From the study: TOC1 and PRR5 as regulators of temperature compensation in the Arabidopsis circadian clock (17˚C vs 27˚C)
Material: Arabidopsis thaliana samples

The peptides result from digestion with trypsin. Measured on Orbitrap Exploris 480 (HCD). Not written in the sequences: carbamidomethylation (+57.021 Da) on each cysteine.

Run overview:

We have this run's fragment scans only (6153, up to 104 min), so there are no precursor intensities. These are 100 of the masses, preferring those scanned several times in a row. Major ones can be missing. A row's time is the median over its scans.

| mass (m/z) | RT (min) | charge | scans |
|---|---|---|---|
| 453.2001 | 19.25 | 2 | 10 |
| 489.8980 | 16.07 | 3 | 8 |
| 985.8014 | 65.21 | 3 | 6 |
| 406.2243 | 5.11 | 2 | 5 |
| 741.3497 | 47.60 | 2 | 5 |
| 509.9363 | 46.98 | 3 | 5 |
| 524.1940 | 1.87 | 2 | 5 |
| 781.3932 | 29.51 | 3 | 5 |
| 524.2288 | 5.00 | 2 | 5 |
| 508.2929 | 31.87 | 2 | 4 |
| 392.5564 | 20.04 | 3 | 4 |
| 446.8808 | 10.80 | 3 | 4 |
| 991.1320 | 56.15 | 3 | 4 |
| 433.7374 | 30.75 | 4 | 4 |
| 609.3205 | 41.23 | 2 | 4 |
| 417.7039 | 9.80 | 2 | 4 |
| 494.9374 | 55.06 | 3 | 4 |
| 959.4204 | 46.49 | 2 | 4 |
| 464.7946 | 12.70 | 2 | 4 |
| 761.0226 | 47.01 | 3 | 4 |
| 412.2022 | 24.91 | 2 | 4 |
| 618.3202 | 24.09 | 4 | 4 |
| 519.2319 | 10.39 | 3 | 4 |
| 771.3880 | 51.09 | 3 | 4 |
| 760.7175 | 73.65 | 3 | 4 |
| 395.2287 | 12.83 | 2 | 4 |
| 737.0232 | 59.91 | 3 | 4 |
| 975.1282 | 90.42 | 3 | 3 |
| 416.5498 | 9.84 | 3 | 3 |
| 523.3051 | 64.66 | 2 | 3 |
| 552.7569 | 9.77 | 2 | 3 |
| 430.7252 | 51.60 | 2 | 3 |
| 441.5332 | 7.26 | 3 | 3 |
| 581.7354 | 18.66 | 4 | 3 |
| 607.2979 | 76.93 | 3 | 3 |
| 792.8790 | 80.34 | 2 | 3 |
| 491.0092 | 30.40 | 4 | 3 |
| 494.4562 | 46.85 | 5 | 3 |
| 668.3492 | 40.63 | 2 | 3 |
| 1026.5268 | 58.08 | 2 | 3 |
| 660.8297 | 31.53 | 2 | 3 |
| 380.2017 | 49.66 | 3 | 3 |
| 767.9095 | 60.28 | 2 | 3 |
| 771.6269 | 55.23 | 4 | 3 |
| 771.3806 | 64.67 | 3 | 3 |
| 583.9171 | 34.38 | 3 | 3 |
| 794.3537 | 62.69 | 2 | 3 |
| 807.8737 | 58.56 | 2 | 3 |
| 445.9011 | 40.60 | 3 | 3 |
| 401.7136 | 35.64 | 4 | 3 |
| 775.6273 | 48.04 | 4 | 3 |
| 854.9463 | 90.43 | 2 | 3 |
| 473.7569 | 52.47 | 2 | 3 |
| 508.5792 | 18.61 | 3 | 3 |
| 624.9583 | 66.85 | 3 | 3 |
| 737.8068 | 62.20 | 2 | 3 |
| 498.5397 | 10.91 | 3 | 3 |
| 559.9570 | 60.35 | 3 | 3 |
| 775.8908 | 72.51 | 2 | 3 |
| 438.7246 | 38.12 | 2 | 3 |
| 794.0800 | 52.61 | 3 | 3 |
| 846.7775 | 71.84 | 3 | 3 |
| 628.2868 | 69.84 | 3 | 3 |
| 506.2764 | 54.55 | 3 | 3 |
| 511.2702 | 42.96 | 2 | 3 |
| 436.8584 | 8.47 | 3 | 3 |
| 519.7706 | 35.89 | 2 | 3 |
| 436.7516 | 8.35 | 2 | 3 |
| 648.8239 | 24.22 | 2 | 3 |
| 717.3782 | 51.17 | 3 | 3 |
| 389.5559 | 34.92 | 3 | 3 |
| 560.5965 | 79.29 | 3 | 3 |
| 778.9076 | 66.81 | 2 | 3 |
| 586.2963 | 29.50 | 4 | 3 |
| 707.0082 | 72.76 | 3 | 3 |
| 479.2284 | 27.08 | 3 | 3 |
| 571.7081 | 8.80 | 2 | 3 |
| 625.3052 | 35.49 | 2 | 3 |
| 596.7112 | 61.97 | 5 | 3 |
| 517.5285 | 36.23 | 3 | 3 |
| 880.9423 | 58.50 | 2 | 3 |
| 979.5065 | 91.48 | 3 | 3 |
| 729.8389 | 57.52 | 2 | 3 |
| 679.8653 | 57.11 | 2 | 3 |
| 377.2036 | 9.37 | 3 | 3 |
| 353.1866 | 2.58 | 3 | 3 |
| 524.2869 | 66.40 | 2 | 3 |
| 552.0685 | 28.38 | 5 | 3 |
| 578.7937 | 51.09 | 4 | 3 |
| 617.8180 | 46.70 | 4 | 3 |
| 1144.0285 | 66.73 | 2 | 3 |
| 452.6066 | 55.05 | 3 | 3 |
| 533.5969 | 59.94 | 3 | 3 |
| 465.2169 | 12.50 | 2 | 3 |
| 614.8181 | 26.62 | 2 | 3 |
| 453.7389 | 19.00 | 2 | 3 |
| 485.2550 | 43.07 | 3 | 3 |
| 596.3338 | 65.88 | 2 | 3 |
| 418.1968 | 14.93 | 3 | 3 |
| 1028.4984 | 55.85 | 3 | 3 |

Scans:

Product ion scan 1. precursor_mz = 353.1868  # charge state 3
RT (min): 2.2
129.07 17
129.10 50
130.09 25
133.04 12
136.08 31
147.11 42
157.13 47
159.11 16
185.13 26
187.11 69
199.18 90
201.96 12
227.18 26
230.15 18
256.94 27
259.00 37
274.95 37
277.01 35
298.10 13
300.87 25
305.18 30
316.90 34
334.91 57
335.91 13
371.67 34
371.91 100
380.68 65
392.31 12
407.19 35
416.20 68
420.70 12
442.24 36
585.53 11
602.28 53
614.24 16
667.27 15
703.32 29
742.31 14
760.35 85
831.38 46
Best candidate: ILAGTCHSAK (prob. 99%)
Protein: Small ribosomal subunit protein uS17z (RPS11A, P16181) (or a close relative)
Peak identities: 147.11 y1 | 305.18 y3 | 442.24 y4 | 602.28 y5 | 703.32 y6 | 760.35 y7 | 380.68 y7++ | 831.38 y8 | 416.20 y8++ | 227.18 b2 | 420.70 b8++ | 129.10 y1-H2O | 130.09 y1-NH3 | 371.67 y7-H2O++ | 407.19 y8-H2O++ | 199.18 a2 | 129.07 internal AG | 157.13 internal LA-CO | 185.13 internal LA | 298.10 internal CH | 133.04 immonium C(cam)

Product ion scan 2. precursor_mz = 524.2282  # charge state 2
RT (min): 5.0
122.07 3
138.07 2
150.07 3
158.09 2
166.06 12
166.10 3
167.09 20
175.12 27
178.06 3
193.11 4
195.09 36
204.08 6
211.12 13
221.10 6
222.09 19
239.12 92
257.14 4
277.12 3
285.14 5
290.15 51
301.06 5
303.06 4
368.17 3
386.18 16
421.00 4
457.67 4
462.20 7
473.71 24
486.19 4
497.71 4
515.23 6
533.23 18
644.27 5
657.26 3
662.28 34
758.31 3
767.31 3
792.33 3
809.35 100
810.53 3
Best candidate: THFEAGDDR (prob. 99%)
Protein: Photosystem I reaction center subunit V, chloroplastic (PSAG, Q9S7N7)
Peak identities: 175.12 y1 | 290.15 y2 | 462.20 y4 | 533.23 y5 | 662.28 y6 | 809.35 y7 | 473.71 y8++ | 239.12 b2 | 386.18 b3 | 515.23 b4 | 758.31 b7 | 158.09 y1-NH3 | 644.27 y6-H2O | 221.10 b2-H2O | 368.17 b3-H2O | 211.12 a2 | 257.14 internal HF-CO | 277.12 internal FE | 285.14 internal HF

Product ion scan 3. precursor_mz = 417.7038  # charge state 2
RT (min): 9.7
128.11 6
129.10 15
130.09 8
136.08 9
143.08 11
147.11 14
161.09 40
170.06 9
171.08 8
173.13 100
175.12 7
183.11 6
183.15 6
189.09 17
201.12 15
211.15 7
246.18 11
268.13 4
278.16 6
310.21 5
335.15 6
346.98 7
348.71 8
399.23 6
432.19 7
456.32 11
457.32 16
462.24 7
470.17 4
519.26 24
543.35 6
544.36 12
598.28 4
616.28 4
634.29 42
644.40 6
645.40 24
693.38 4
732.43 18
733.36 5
Best candidate: TVDGPSMK (prob. 99%)
Protein: Glyceraldehyde-3-phosphate dehydrogenase GAPC2, cytosolic (GAPC2, Q9FX54) (or a close relative)
Peak identities: 147.11 y1 | 278.16 y2 | 462.24 y4 | 519.26 y5 | 634.29 y6 | 733.36 y7 | 201.12 b2 | 129.10 y1-H2O | 130.09 y1-NH3 | 616.28 y6-H2O | 183.11 b2-H2O | 173.13 a2

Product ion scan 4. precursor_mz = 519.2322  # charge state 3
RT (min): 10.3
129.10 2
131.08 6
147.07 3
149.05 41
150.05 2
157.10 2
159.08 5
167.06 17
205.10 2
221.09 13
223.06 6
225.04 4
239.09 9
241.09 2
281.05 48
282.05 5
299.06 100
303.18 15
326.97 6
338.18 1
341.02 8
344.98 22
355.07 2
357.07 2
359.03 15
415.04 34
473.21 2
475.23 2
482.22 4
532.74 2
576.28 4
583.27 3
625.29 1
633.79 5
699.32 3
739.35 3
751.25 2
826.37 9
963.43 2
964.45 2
Best candidate: GTMTTTHSYTGDQR (prob. 99%)
Protein: Glyceraldehyde-3-phosphate dehydrogenase GAPA1, chloroplastic (GAPA1, P25856) (or a close relative)
Peak identities: 303.18 y2 | 475.23 y4 | 576.28 y5 | 739.35 y6 | 826.37 y7 | 963.43 y8 | 482.22 y8++ | 532.74 y9++ | 583.27 y10++ | 633.79 y11++ | 699.32 y12++ | 159.08 b2 | 473.21 y8-H2O++ | 625.29 y11-NH3++ | 131.08 a2

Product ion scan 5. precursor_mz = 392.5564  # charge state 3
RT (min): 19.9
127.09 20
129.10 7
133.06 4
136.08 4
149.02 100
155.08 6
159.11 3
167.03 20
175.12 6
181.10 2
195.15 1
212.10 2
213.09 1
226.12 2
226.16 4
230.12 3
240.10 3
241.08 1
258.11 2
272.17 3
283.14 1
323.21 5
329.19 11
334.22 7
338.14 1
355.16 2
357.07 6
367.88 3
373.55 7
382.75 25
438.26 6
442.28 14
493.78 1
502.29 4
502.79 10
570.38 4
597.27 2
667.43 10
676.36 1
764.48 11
Best candidate: GPQEPPKLGPR (prob. 99%)
Protein: Photosystem I reaction center subunit VI-1, chloroplastic (PSAH1, Q9SUI7) (or a close relative)
Peak identities: 175.12 y1 | 272.17 y2 | 329.19 y3 | 442.28 y4 | 570.38 y5 | 667.43 y6 | 334.22 y6++ | 764.48 y7 | 382.75 y7++ | 373.55 y10+++ | 155.08 b2 | 283.14 b3 | 438.26 y8-H2O++ | 502.29 y9-H2O++ | 502.79 y9-NH3++ | 127.09 a2 | 226.12 internal PQ | 226.16 internal PK | 230.12 internal QE-CO | 240.10 internal QE-H2O | 258.11 internal QE | 323.21 internal PPK | 355.16 internal PQE

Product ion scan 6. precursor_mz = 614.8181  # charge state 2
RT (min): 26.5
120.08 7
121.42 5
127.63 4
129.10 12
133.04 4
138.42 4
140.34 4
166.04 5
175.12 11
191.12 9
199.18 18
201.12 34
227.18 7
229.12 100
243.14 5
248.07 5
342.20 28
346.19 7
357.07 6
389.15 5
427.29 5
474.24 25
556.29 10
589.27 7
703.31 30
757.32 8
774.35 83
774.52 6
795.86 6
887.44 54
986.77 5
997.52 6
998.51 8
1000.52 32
Best candidate: VEIIANDQGNR (prob. 99%)
Protein: Heat shock 70 kDa protein 1 (HSP70-1, P22953) (or a close relative)
Peak identities: 175.12 y1 | 346.19 y3 | 474.24 y4 | 589.27 y5 | 703.31 y6 | 774.35 y7 | 887.44 y8 | 1000.52 y9 | 229.12 b2 | 342.20 b3 | 757.32 y7-NH3 | 556.29 y10-H2O++ | 201.12 a2 | 199.18 internal II-CO | 227.18 internal II | 243.14 internal EI

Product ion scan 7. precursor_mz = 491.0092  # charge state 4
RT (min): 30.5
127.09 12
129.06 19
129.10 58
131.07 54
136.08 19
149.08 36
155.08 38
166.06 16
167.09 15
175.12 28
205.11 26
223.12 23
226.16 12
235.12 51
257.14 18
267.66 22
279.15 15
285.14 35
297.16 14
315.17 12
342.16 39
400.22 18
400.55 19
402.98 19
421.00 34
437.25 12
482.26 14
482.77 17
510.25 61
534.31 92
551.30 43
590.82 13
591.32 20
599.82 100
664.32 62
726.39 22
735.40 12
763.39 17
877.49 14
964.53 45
Best candidate: HFGPAPGVPHSNTKPYVR (prob. 99%)
Protein: Large ribosomal subunit protein eL18x (RPL18C, Q940B0)
Peak identities: 175.12 y1 | 437.25 y3 | 534.31 y4 | 267.66 y4++ | 877.49 y7 | 964.53 y8 | 482.77 y8++ | 551.30 y9++ | 599.82 y10++ | 400.22 y10+++ | 726.39 y13++ | 285.14 b2 | 342.16 b3 | 510.25 b5 | 664.32 b7 | 763.39 b8 | 590.82 y10-H2O++ | 257.14 a2 | 735.40 a8 | 127.09 internal GP-CO | 155.08 internal GP | 226.16 internal KP | 235.12 internal PH | 136.08 immonium Y | 400.55 y10+++ 13C

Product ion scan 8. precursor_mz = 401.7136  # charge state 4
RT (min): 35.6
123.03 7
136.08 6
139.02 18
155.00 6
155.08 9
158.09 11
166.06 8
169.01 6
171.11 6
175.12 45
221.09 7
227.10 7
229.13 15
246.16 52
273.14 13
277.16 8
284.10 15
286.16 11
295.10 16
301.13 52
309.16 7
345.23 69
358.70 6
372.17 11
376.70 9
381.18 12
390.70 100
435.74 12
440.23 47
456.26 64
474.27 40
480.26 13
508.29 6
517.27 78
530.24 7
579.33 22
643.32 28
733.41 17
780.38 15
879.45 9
Best candidate: YHASAIHVPGPEVAR (prob. 99%)
Protein: Nitrilase 1 (NIT1, P32961)
Peak identities: 175.12 y1 | 246.16 y2 | 345.23 y3 | 474.27 y4 | 286.16 y5++ | 301.13 b2 | 372.17 b3 | 530.24 b5 | 643.32 b6 | 780.38 b7 | 390.70 b7++ | 879.45 b8 | 440.23 b8++ | 517.27 b10++ | 158.09 y1-NH3 | 229.13 y2-NH3 | 456.26 y4-H2O | 277.16 y5-H2O++ | 273.14 a2 | 155.08 internal PG | 171.11 internal VA | 227.10 internal PE | 381.18 internal PGPE | 136.08 immonium Y

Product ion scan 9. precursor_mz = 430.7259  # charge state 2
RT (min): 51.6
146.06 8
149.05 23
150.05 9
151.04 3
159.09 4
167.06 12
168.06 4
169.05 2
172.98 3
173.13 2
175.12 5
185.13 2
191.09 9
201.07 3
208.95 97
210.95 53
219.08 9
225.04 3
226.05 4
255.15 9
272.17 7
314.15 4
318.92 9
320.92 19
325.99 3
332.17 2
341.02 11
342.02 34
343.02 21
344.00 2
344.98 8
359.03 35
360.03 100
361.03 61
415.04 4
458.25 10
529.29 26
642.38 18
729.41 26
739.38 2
Best candidate: MSIAWPR (prob. 99%)
Protein: Beta-glucosidase 23 (BGLU23, Q9SR37)
Peak identities: 175.12 y1 | 272.17 y2 | 458.25 y3 | 529.29 y4 | 642.38 y5 | 729.41 y6 | 219.08 b2 | 332.17 b3 | 255.15 y2-NH3 | 201.07 b2-H2O | 314.15 b3-H2O | 191.09 a2 | 159.09 immonium W

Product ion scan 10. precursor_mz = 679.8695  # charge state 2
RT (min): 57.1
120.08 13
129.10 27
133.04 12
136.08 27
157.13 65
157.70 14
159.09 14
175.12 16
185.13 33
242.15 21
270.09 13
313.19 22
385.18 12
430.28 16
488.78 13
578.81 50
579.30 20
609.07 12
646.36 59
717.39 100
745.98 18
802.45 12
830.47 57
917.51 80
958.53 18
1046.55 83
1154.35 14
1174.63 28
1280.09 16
Best candidate: ALQESLASELAAR (prob. 99%)
Protein: ATP synthase gamma chain 1, chloroplastic (ATPC1, Q01908)
Peak identities: 175.12 y1 | 430.28 y4 | 646.36 y6 | 717.39 y7 | 830.47 y8 | 917.51 y9 | 1046.55 y10 | 1174.63 y11 | 185.13 b2 | 313.19 b3 | 578.81 y11-H2O++ | 579.30 y11-NH3++ | 157.13 a2 | 242.15 internal LQ

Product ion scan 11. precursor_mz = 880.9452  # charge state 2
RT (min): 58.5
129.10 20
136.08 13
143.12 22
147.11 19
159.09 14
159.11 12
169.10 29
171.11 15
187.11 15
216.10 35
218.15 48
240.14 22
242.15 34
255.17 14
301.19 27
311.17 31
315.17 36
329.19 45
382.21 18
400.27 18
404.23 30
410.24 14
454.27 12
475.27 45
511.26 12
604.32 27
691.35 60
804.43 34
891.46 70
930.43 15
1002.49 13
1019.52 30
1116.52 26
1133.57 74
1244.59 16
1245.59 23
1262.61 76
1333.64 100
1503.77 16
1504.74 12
Best candidate: VSAGLAENQSLSEAWAK (prob. 99%)
Protein: Photosystem II CP47 reaction center protein (psbB, P56777)
Peak identities: 147.11 y1 | 218.15 y2 | 404.23 y3 | 475.27 y4 | 604.32 y5 | 691.35 y6 | 804.43 y7 | 891.46 y8 | 1019.52 y9 | 1133.57 y10 | 1262.61 y11 | 1333.64 y12 | 1503.77 y14 | 187.11 b2 | 315.17 b4 | 129.10 y1-H2O | 1002.49 y9-NH3 | 1116.52 y10-NH3 | 1244.59 y11-H2O | 1245.59 y11-NH3 | 169.10 b2-H2O | 240.14 b3-H2O | 410.24 b5-H2O | 159.11 a2 | 143.12 internal GL-CO | 171.11 internal GL | 216.10 internal QS | 242.15 internal AGL | 311.17 internal QSL-H2O | 329.19 internal QSL | 159.09 immonium W

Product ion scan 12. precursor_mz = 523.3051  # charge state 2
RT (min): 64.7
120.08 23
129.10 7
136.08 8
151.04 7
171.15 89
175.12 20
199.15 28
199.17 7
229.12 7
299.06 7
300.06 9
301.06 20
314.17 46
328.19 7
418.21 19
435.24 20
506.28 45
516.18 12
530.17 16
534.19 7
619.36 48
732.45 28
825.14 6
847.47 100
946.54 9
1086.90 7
Best candidate: VVDLLAPYR (prob. 99%)
Protein: ATP synthase subunit beta, chloroplastic (atpB, P19366)
Peak identities: 175.12 y1 | 435.24 y3 | 506.28 y4 | 619.36 y5 | 732.45 y6 | 847.47 y7 | 946.54 y8 | 199.15 b2 | 314.17 b3 | 418.21 y3-NH3 | 171.15 a2 | 229.12 internal DL | 328.19 internal VDL | 136.08 immonium Y

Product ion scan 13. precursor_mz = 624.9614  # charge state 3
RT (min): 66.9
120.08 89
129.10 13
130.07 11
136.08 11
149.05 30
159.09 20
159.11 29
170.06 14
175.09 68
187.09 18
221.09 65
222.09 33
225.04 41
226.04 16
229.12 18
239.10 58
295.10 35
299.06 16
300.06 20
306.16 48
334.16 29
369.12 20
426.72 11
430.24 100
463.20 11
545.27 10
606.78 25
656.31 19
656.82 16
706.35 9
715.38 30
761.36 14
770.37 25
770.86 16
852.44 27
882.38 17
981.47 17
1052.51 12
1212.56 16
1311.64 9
Best candidate: FWEVVCAEHGIDPTGR (prob. 99%)
Protein: Tubulin beta-3 chain (TUBB3, Q9ASR0)
Peak identities: 430.24 y4 | 545.27 y5 | 715.38 y7 | 852.44 y8 | 426.72 y8++ | 981.47 y9 | 1052.51 y10 | 1212.56 y11 | 606.78 y11++ | 656.31 y12++ | 770.37 y14++ | 334.16 b2 | 463.20 b3 | 770.86 b13++ | 761.36 y14-H2O++ | 306.16 a2 | 229.12 internal EV | 120.08 immonium F | 159.09 immonium W

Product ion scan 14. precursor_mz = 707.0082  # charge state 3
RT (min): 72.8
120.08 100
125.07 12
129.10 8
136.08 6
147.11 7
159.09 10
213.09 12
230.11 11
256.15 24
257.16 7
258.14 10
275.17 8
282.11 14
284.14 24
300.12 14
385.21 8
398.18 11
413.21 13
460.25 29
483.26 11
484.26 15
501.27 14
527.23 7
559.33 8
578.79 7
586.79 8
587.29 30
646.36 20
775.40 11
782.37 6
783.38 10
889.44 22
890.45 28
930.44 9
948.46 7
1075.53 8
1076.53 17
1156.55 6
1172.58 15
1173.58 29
Best candidate: QTSLAPDSFPWNESVGQQK (prob. 99%)
Protein: Two-component response regulator-like APRR5 (APRR5, Q6LA42)
Peak identities: 147.11 y1 | 275.17 y2 | 460.25 y4 | 559.33 y5 | 646.36 y6 | 775.40 y7 | 889.44 y8 | 1075.53 y9 | 1172.58 y10 | 586.79 y10++ | 230.11 b2 | 501.27 b5 | 129.10 y1-H2O | 258.14 y2-NH3 | 213.09 b2-NH3 | 300.12 b3-NH3 | 413.21 b4-NH3 | 483.26 b5-H2O | 782.37 b8-H2O | 256.15 internal PW-CO | 284.14 internal PW | 398.18 internal PWN | 527.23 internal PWNE | 120.08 immonium F | 159.09 immonium W

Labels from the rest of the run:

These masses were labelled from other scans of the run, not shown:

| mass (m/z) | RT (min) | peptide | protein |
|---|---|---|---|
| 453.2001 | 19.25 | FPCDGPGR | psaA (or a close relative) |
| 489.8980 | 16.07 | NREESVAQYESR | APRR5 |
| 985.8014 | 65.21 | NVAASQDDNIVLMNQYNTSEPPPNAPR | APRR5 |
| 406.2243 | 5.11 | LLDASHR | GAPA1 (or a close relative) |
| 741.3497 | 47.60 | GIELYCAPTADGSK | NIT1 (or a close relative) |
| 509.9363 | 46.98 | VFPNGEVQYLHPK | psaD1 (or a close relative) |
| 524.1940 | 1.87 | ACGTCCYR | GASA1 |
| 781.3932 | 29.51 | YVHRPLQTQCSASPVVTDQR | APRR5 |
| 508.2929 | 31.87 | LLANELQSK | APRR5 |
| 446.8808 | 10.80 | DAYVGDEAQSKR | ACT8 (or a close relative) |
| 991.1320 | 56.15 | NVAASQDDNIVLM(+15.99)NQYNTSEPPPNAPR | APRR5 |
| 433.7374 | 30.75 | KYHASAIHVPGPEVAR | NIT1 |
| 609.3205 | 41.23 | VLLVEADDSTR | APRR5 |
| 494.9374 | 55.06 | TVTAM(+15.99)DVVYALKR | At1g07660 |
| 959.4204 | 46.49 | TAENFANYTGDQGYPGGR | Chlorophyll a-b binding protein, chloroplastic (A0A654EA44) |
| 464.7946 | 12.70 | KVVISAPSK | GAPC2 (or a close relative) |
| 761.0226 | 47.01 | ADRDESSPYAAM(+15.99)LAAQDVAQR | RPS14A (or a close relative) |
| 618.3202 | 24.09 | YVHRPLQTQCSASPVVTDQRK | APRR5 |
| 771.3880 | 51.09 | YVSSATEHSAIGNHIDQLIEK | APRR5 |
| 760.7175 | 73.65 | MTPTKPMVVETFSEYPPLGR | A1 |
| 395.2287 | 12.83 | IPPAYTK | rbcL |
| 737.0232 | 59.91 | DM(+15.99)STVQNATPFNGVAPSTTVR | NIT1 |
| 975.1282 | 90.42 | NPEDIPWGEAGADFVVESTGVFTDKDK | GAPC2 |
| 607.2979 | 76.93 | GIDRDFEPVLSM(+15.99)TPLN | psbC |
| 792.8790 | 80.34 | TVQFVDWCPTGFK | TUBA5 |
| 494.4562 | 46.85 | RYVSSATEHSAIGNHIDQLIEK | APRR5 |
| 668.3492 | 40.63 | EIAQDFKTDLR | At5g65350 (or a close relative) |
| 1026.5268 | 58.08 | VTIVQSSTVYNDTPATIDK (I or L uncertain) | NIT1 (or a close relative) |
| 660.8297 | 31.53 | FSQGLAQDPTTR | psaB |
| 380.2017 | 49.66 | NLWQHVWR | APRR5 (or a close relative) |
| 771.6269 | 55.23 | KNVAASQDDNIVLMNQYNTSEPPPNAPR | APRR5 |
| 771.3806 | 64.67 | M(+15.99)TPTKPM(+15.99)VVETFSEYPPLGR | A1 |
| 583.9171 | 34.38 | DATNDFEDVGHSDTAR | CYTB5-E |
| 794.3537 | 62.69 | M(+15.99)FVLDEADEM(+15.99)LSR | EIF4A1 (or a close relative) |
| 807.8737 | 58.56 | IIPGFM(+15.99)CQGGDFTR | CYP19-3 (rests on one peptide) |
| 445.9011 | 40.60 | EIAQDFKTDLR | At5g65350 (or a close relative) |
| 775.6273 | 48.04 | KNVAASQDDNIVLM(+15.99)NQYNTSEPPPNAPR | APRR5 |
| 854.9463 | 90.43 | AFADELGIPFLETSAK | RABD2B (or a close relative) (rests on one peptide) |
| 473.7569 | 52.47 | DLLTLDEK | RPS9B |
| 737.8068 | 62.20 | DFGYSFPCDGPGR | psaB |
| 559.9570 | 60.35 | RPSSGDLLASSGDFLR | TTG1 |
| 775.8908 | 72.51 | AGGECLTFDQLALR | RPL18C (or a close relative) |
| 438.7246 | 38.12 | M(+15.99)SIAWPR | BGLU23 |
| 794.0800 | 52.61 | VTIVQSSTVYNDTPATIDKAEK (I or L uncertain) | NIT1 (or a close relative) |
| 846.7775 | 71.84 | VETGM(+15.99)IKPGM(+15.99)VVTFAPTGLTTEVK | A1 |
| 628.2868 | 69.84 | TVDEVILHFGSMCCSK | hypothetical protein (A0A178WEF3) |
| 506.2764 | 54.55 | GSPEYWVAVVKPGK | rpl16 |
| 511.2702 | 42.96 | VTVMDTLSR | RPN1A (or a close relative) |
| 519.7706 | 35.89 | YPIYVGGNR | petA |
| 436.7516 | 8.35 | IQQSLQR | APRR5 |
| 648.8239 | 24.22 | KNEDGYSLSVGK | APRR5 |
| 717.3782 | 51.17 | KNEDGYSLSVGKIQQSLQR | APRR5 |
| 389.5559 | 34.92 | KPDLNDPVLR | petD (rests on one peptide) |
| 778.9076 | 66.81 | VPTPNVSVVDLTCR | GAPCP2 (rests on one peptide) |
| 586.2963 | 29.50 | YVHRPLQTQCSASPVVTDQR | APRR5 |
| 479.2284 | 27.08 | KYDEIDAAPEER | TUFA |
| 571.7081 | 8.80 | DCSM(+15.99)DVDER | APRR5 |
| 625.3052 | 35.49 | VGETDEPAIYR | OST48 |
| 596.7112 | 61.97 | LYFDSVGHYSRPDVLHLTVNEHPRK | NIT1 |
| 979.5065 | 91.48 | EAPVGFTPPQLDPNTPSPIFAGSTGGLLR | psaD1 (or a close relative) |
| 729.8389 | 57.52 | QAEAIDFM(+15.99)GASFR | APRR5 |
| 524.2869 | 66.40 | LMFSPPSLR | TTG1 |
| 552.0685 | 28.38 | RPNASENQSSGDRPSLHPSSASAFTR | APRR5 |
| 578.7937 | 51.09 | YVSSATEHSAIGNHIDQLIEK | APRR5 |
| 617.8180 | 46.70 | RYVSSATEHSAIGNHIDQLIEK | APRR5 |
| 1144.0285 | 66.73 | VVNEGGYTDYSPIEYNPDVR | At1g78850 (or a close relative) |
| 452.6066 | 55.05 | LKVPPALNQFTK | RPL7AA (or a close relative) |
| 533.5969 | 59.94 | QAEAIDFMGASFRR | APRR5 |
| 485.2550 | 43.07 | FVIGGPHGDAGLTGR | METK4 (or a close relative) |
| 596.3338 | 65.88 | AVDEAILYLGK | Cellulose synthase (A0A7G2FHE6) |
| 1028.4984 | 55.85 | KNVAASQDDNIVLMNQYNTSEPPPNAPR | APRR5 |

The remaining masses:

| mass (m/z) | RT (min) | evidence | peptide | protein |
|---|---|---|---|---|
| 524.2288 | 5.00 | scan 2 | THFEAGDDR | PSAG |
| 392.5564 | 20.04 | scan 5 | GPQEPPKLGPR | PSAH1 (or a close relative) |
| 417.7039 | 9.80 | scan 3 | TVDGPSMK | GAPC2 (or a close relative) |
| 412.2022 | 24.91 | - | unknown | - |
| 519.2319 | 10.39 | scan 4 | GTMTTTHSYTGDQR | GAPA1 (or a close relative) |
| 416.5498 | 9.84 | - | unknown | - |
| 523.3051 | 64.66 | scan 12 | VVDLLAPYR | atpB |
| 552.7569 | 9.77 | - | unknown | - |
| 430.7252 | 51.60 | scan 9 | MSIAWPR | BGLU23 |
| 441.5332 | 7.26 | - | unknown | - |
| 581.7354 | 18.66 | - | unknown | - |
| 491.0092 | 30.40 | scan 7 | HFGPAPGVPHSNTKPYVR | RPL18C |
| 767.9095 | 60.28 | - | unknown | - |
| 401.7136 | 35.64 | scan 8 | YHASAIHVPGPEVAR | NIT1 |
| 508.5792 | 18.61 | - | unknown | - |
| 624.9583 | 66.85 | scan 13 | FWEVVCAEHGIDPTGR | TUBB3 |
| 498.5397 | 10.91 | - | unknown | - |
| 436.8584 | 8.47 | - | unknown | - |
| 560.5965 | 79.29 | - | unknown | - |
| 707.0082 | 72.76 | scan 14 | QTSLAPDSFPWNESVGQQK | APRR5 |
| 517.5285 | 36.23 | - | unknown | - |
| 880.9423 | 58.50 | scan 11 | VSAGLAENQSLSEAWAK | psbB |
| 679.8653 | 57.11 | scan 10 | ALQESLASELAAR | ATPC1 |
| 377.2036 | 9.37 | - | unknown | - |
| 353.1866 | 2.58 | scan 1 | ILAGTCHSAK | RPS11A (or a close relative) |
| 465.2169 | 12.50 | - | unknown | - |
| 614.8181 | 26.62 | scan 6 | VEIIANDQGNR | HSP70-1 (or a close relative) |
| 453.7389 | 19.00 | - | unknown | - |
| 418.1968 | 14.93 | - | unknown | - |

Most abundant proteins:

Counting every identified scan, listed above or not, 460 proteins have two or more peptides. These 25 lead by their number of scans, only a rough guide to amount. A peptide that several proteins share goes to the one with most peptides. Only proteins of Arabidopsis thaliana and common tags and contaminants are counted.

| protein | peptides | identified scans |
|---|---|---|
| Two-component response regulator-like APRR5 (APRR5, Q6LA42) | 48 | 189 |
| Nitrilase 1 (NIT1, P32961) | 25 | 75 |
| Ribulose bisphosphate carboxylase large chain (rbcL, O03042) | 29 | 56 |
| Glyceraldehyde-3-phosphate dehydrogenase GAPC2, cytosolic (GAPC2, Q9FX54) | 24 | 56 |
| Protein TIME FOR COFFEE (TIC, Q94KE2) | 33 | 45 |
| Heat shock 70 kDa protein 1 (HSP70-1, P22953) | 21 | 40 |
| Elongation factor 1-alpha 1 (A1, P0DH99) | 15 | 39 |
| Ubiquitin-ribosomal protein eS31y fusion protein (RPS27AB, P59232) (or a close relative) | 5 | 37 |
| Beta-glucosidase 23 (BGLU23, Q9SR37) | 19 | 34 |
| ATP synthase subunit beta, chloroplastic (atpB, P19366) | 18 | 33 |
| Large ribosomal subunit protein uL4y (RPL4D, P49691) | 22 | 32 |
| Ribulose bisphosphate carboxylase/oxygenase activase, chloroplastic (RCA, P10896) | 16 | 30 |
| EP1-like glycoprotein 3 (At1g78850, Q9ZVA4) | 17 | 28 |
| Fructose-bisphosphate aldolase 8, cytosolic (FBA8, Q9LF98) | 17 | 25 |
| Elongation factor 2 (LOS1, Q9ASR1) | 17 | 25 |
| ATP synthase subunit alpha, chloroplastic (atpA, P56757) | 14 | 24 |
| Histone H4 (At1g07660, P59259) | 9 | 24 |
| Tubulin alpha-2 chain (TUBA2, B9DGT7) | 14 | 23 |
| Actin-8 (ACT8, Q96293) (or a close relative) | 12 | 23 |
| Photosystem II CP47 reaction center protein (psbB, P56777) | 12 | 23 |
| Tubulin beta-3 chain (TUBB3, Q9ASR0) | 15 | 22 |
| Chlorophyll a-b binding protein 2, chloroplastic (LHCB1.1, P0CJ48) (or a close relative) | 10 | 22 |
| ATPase 2, plasma membrane-type (AHA2, P19456) | 18 | 21 |
| Jacalin-related lectin 34 (JAL34, O04310) | 16 | 21 |
| Photosystem I reaction center subunit II-1, chloroplastic (psaD1, Q9S7H1) | 9 | 21 |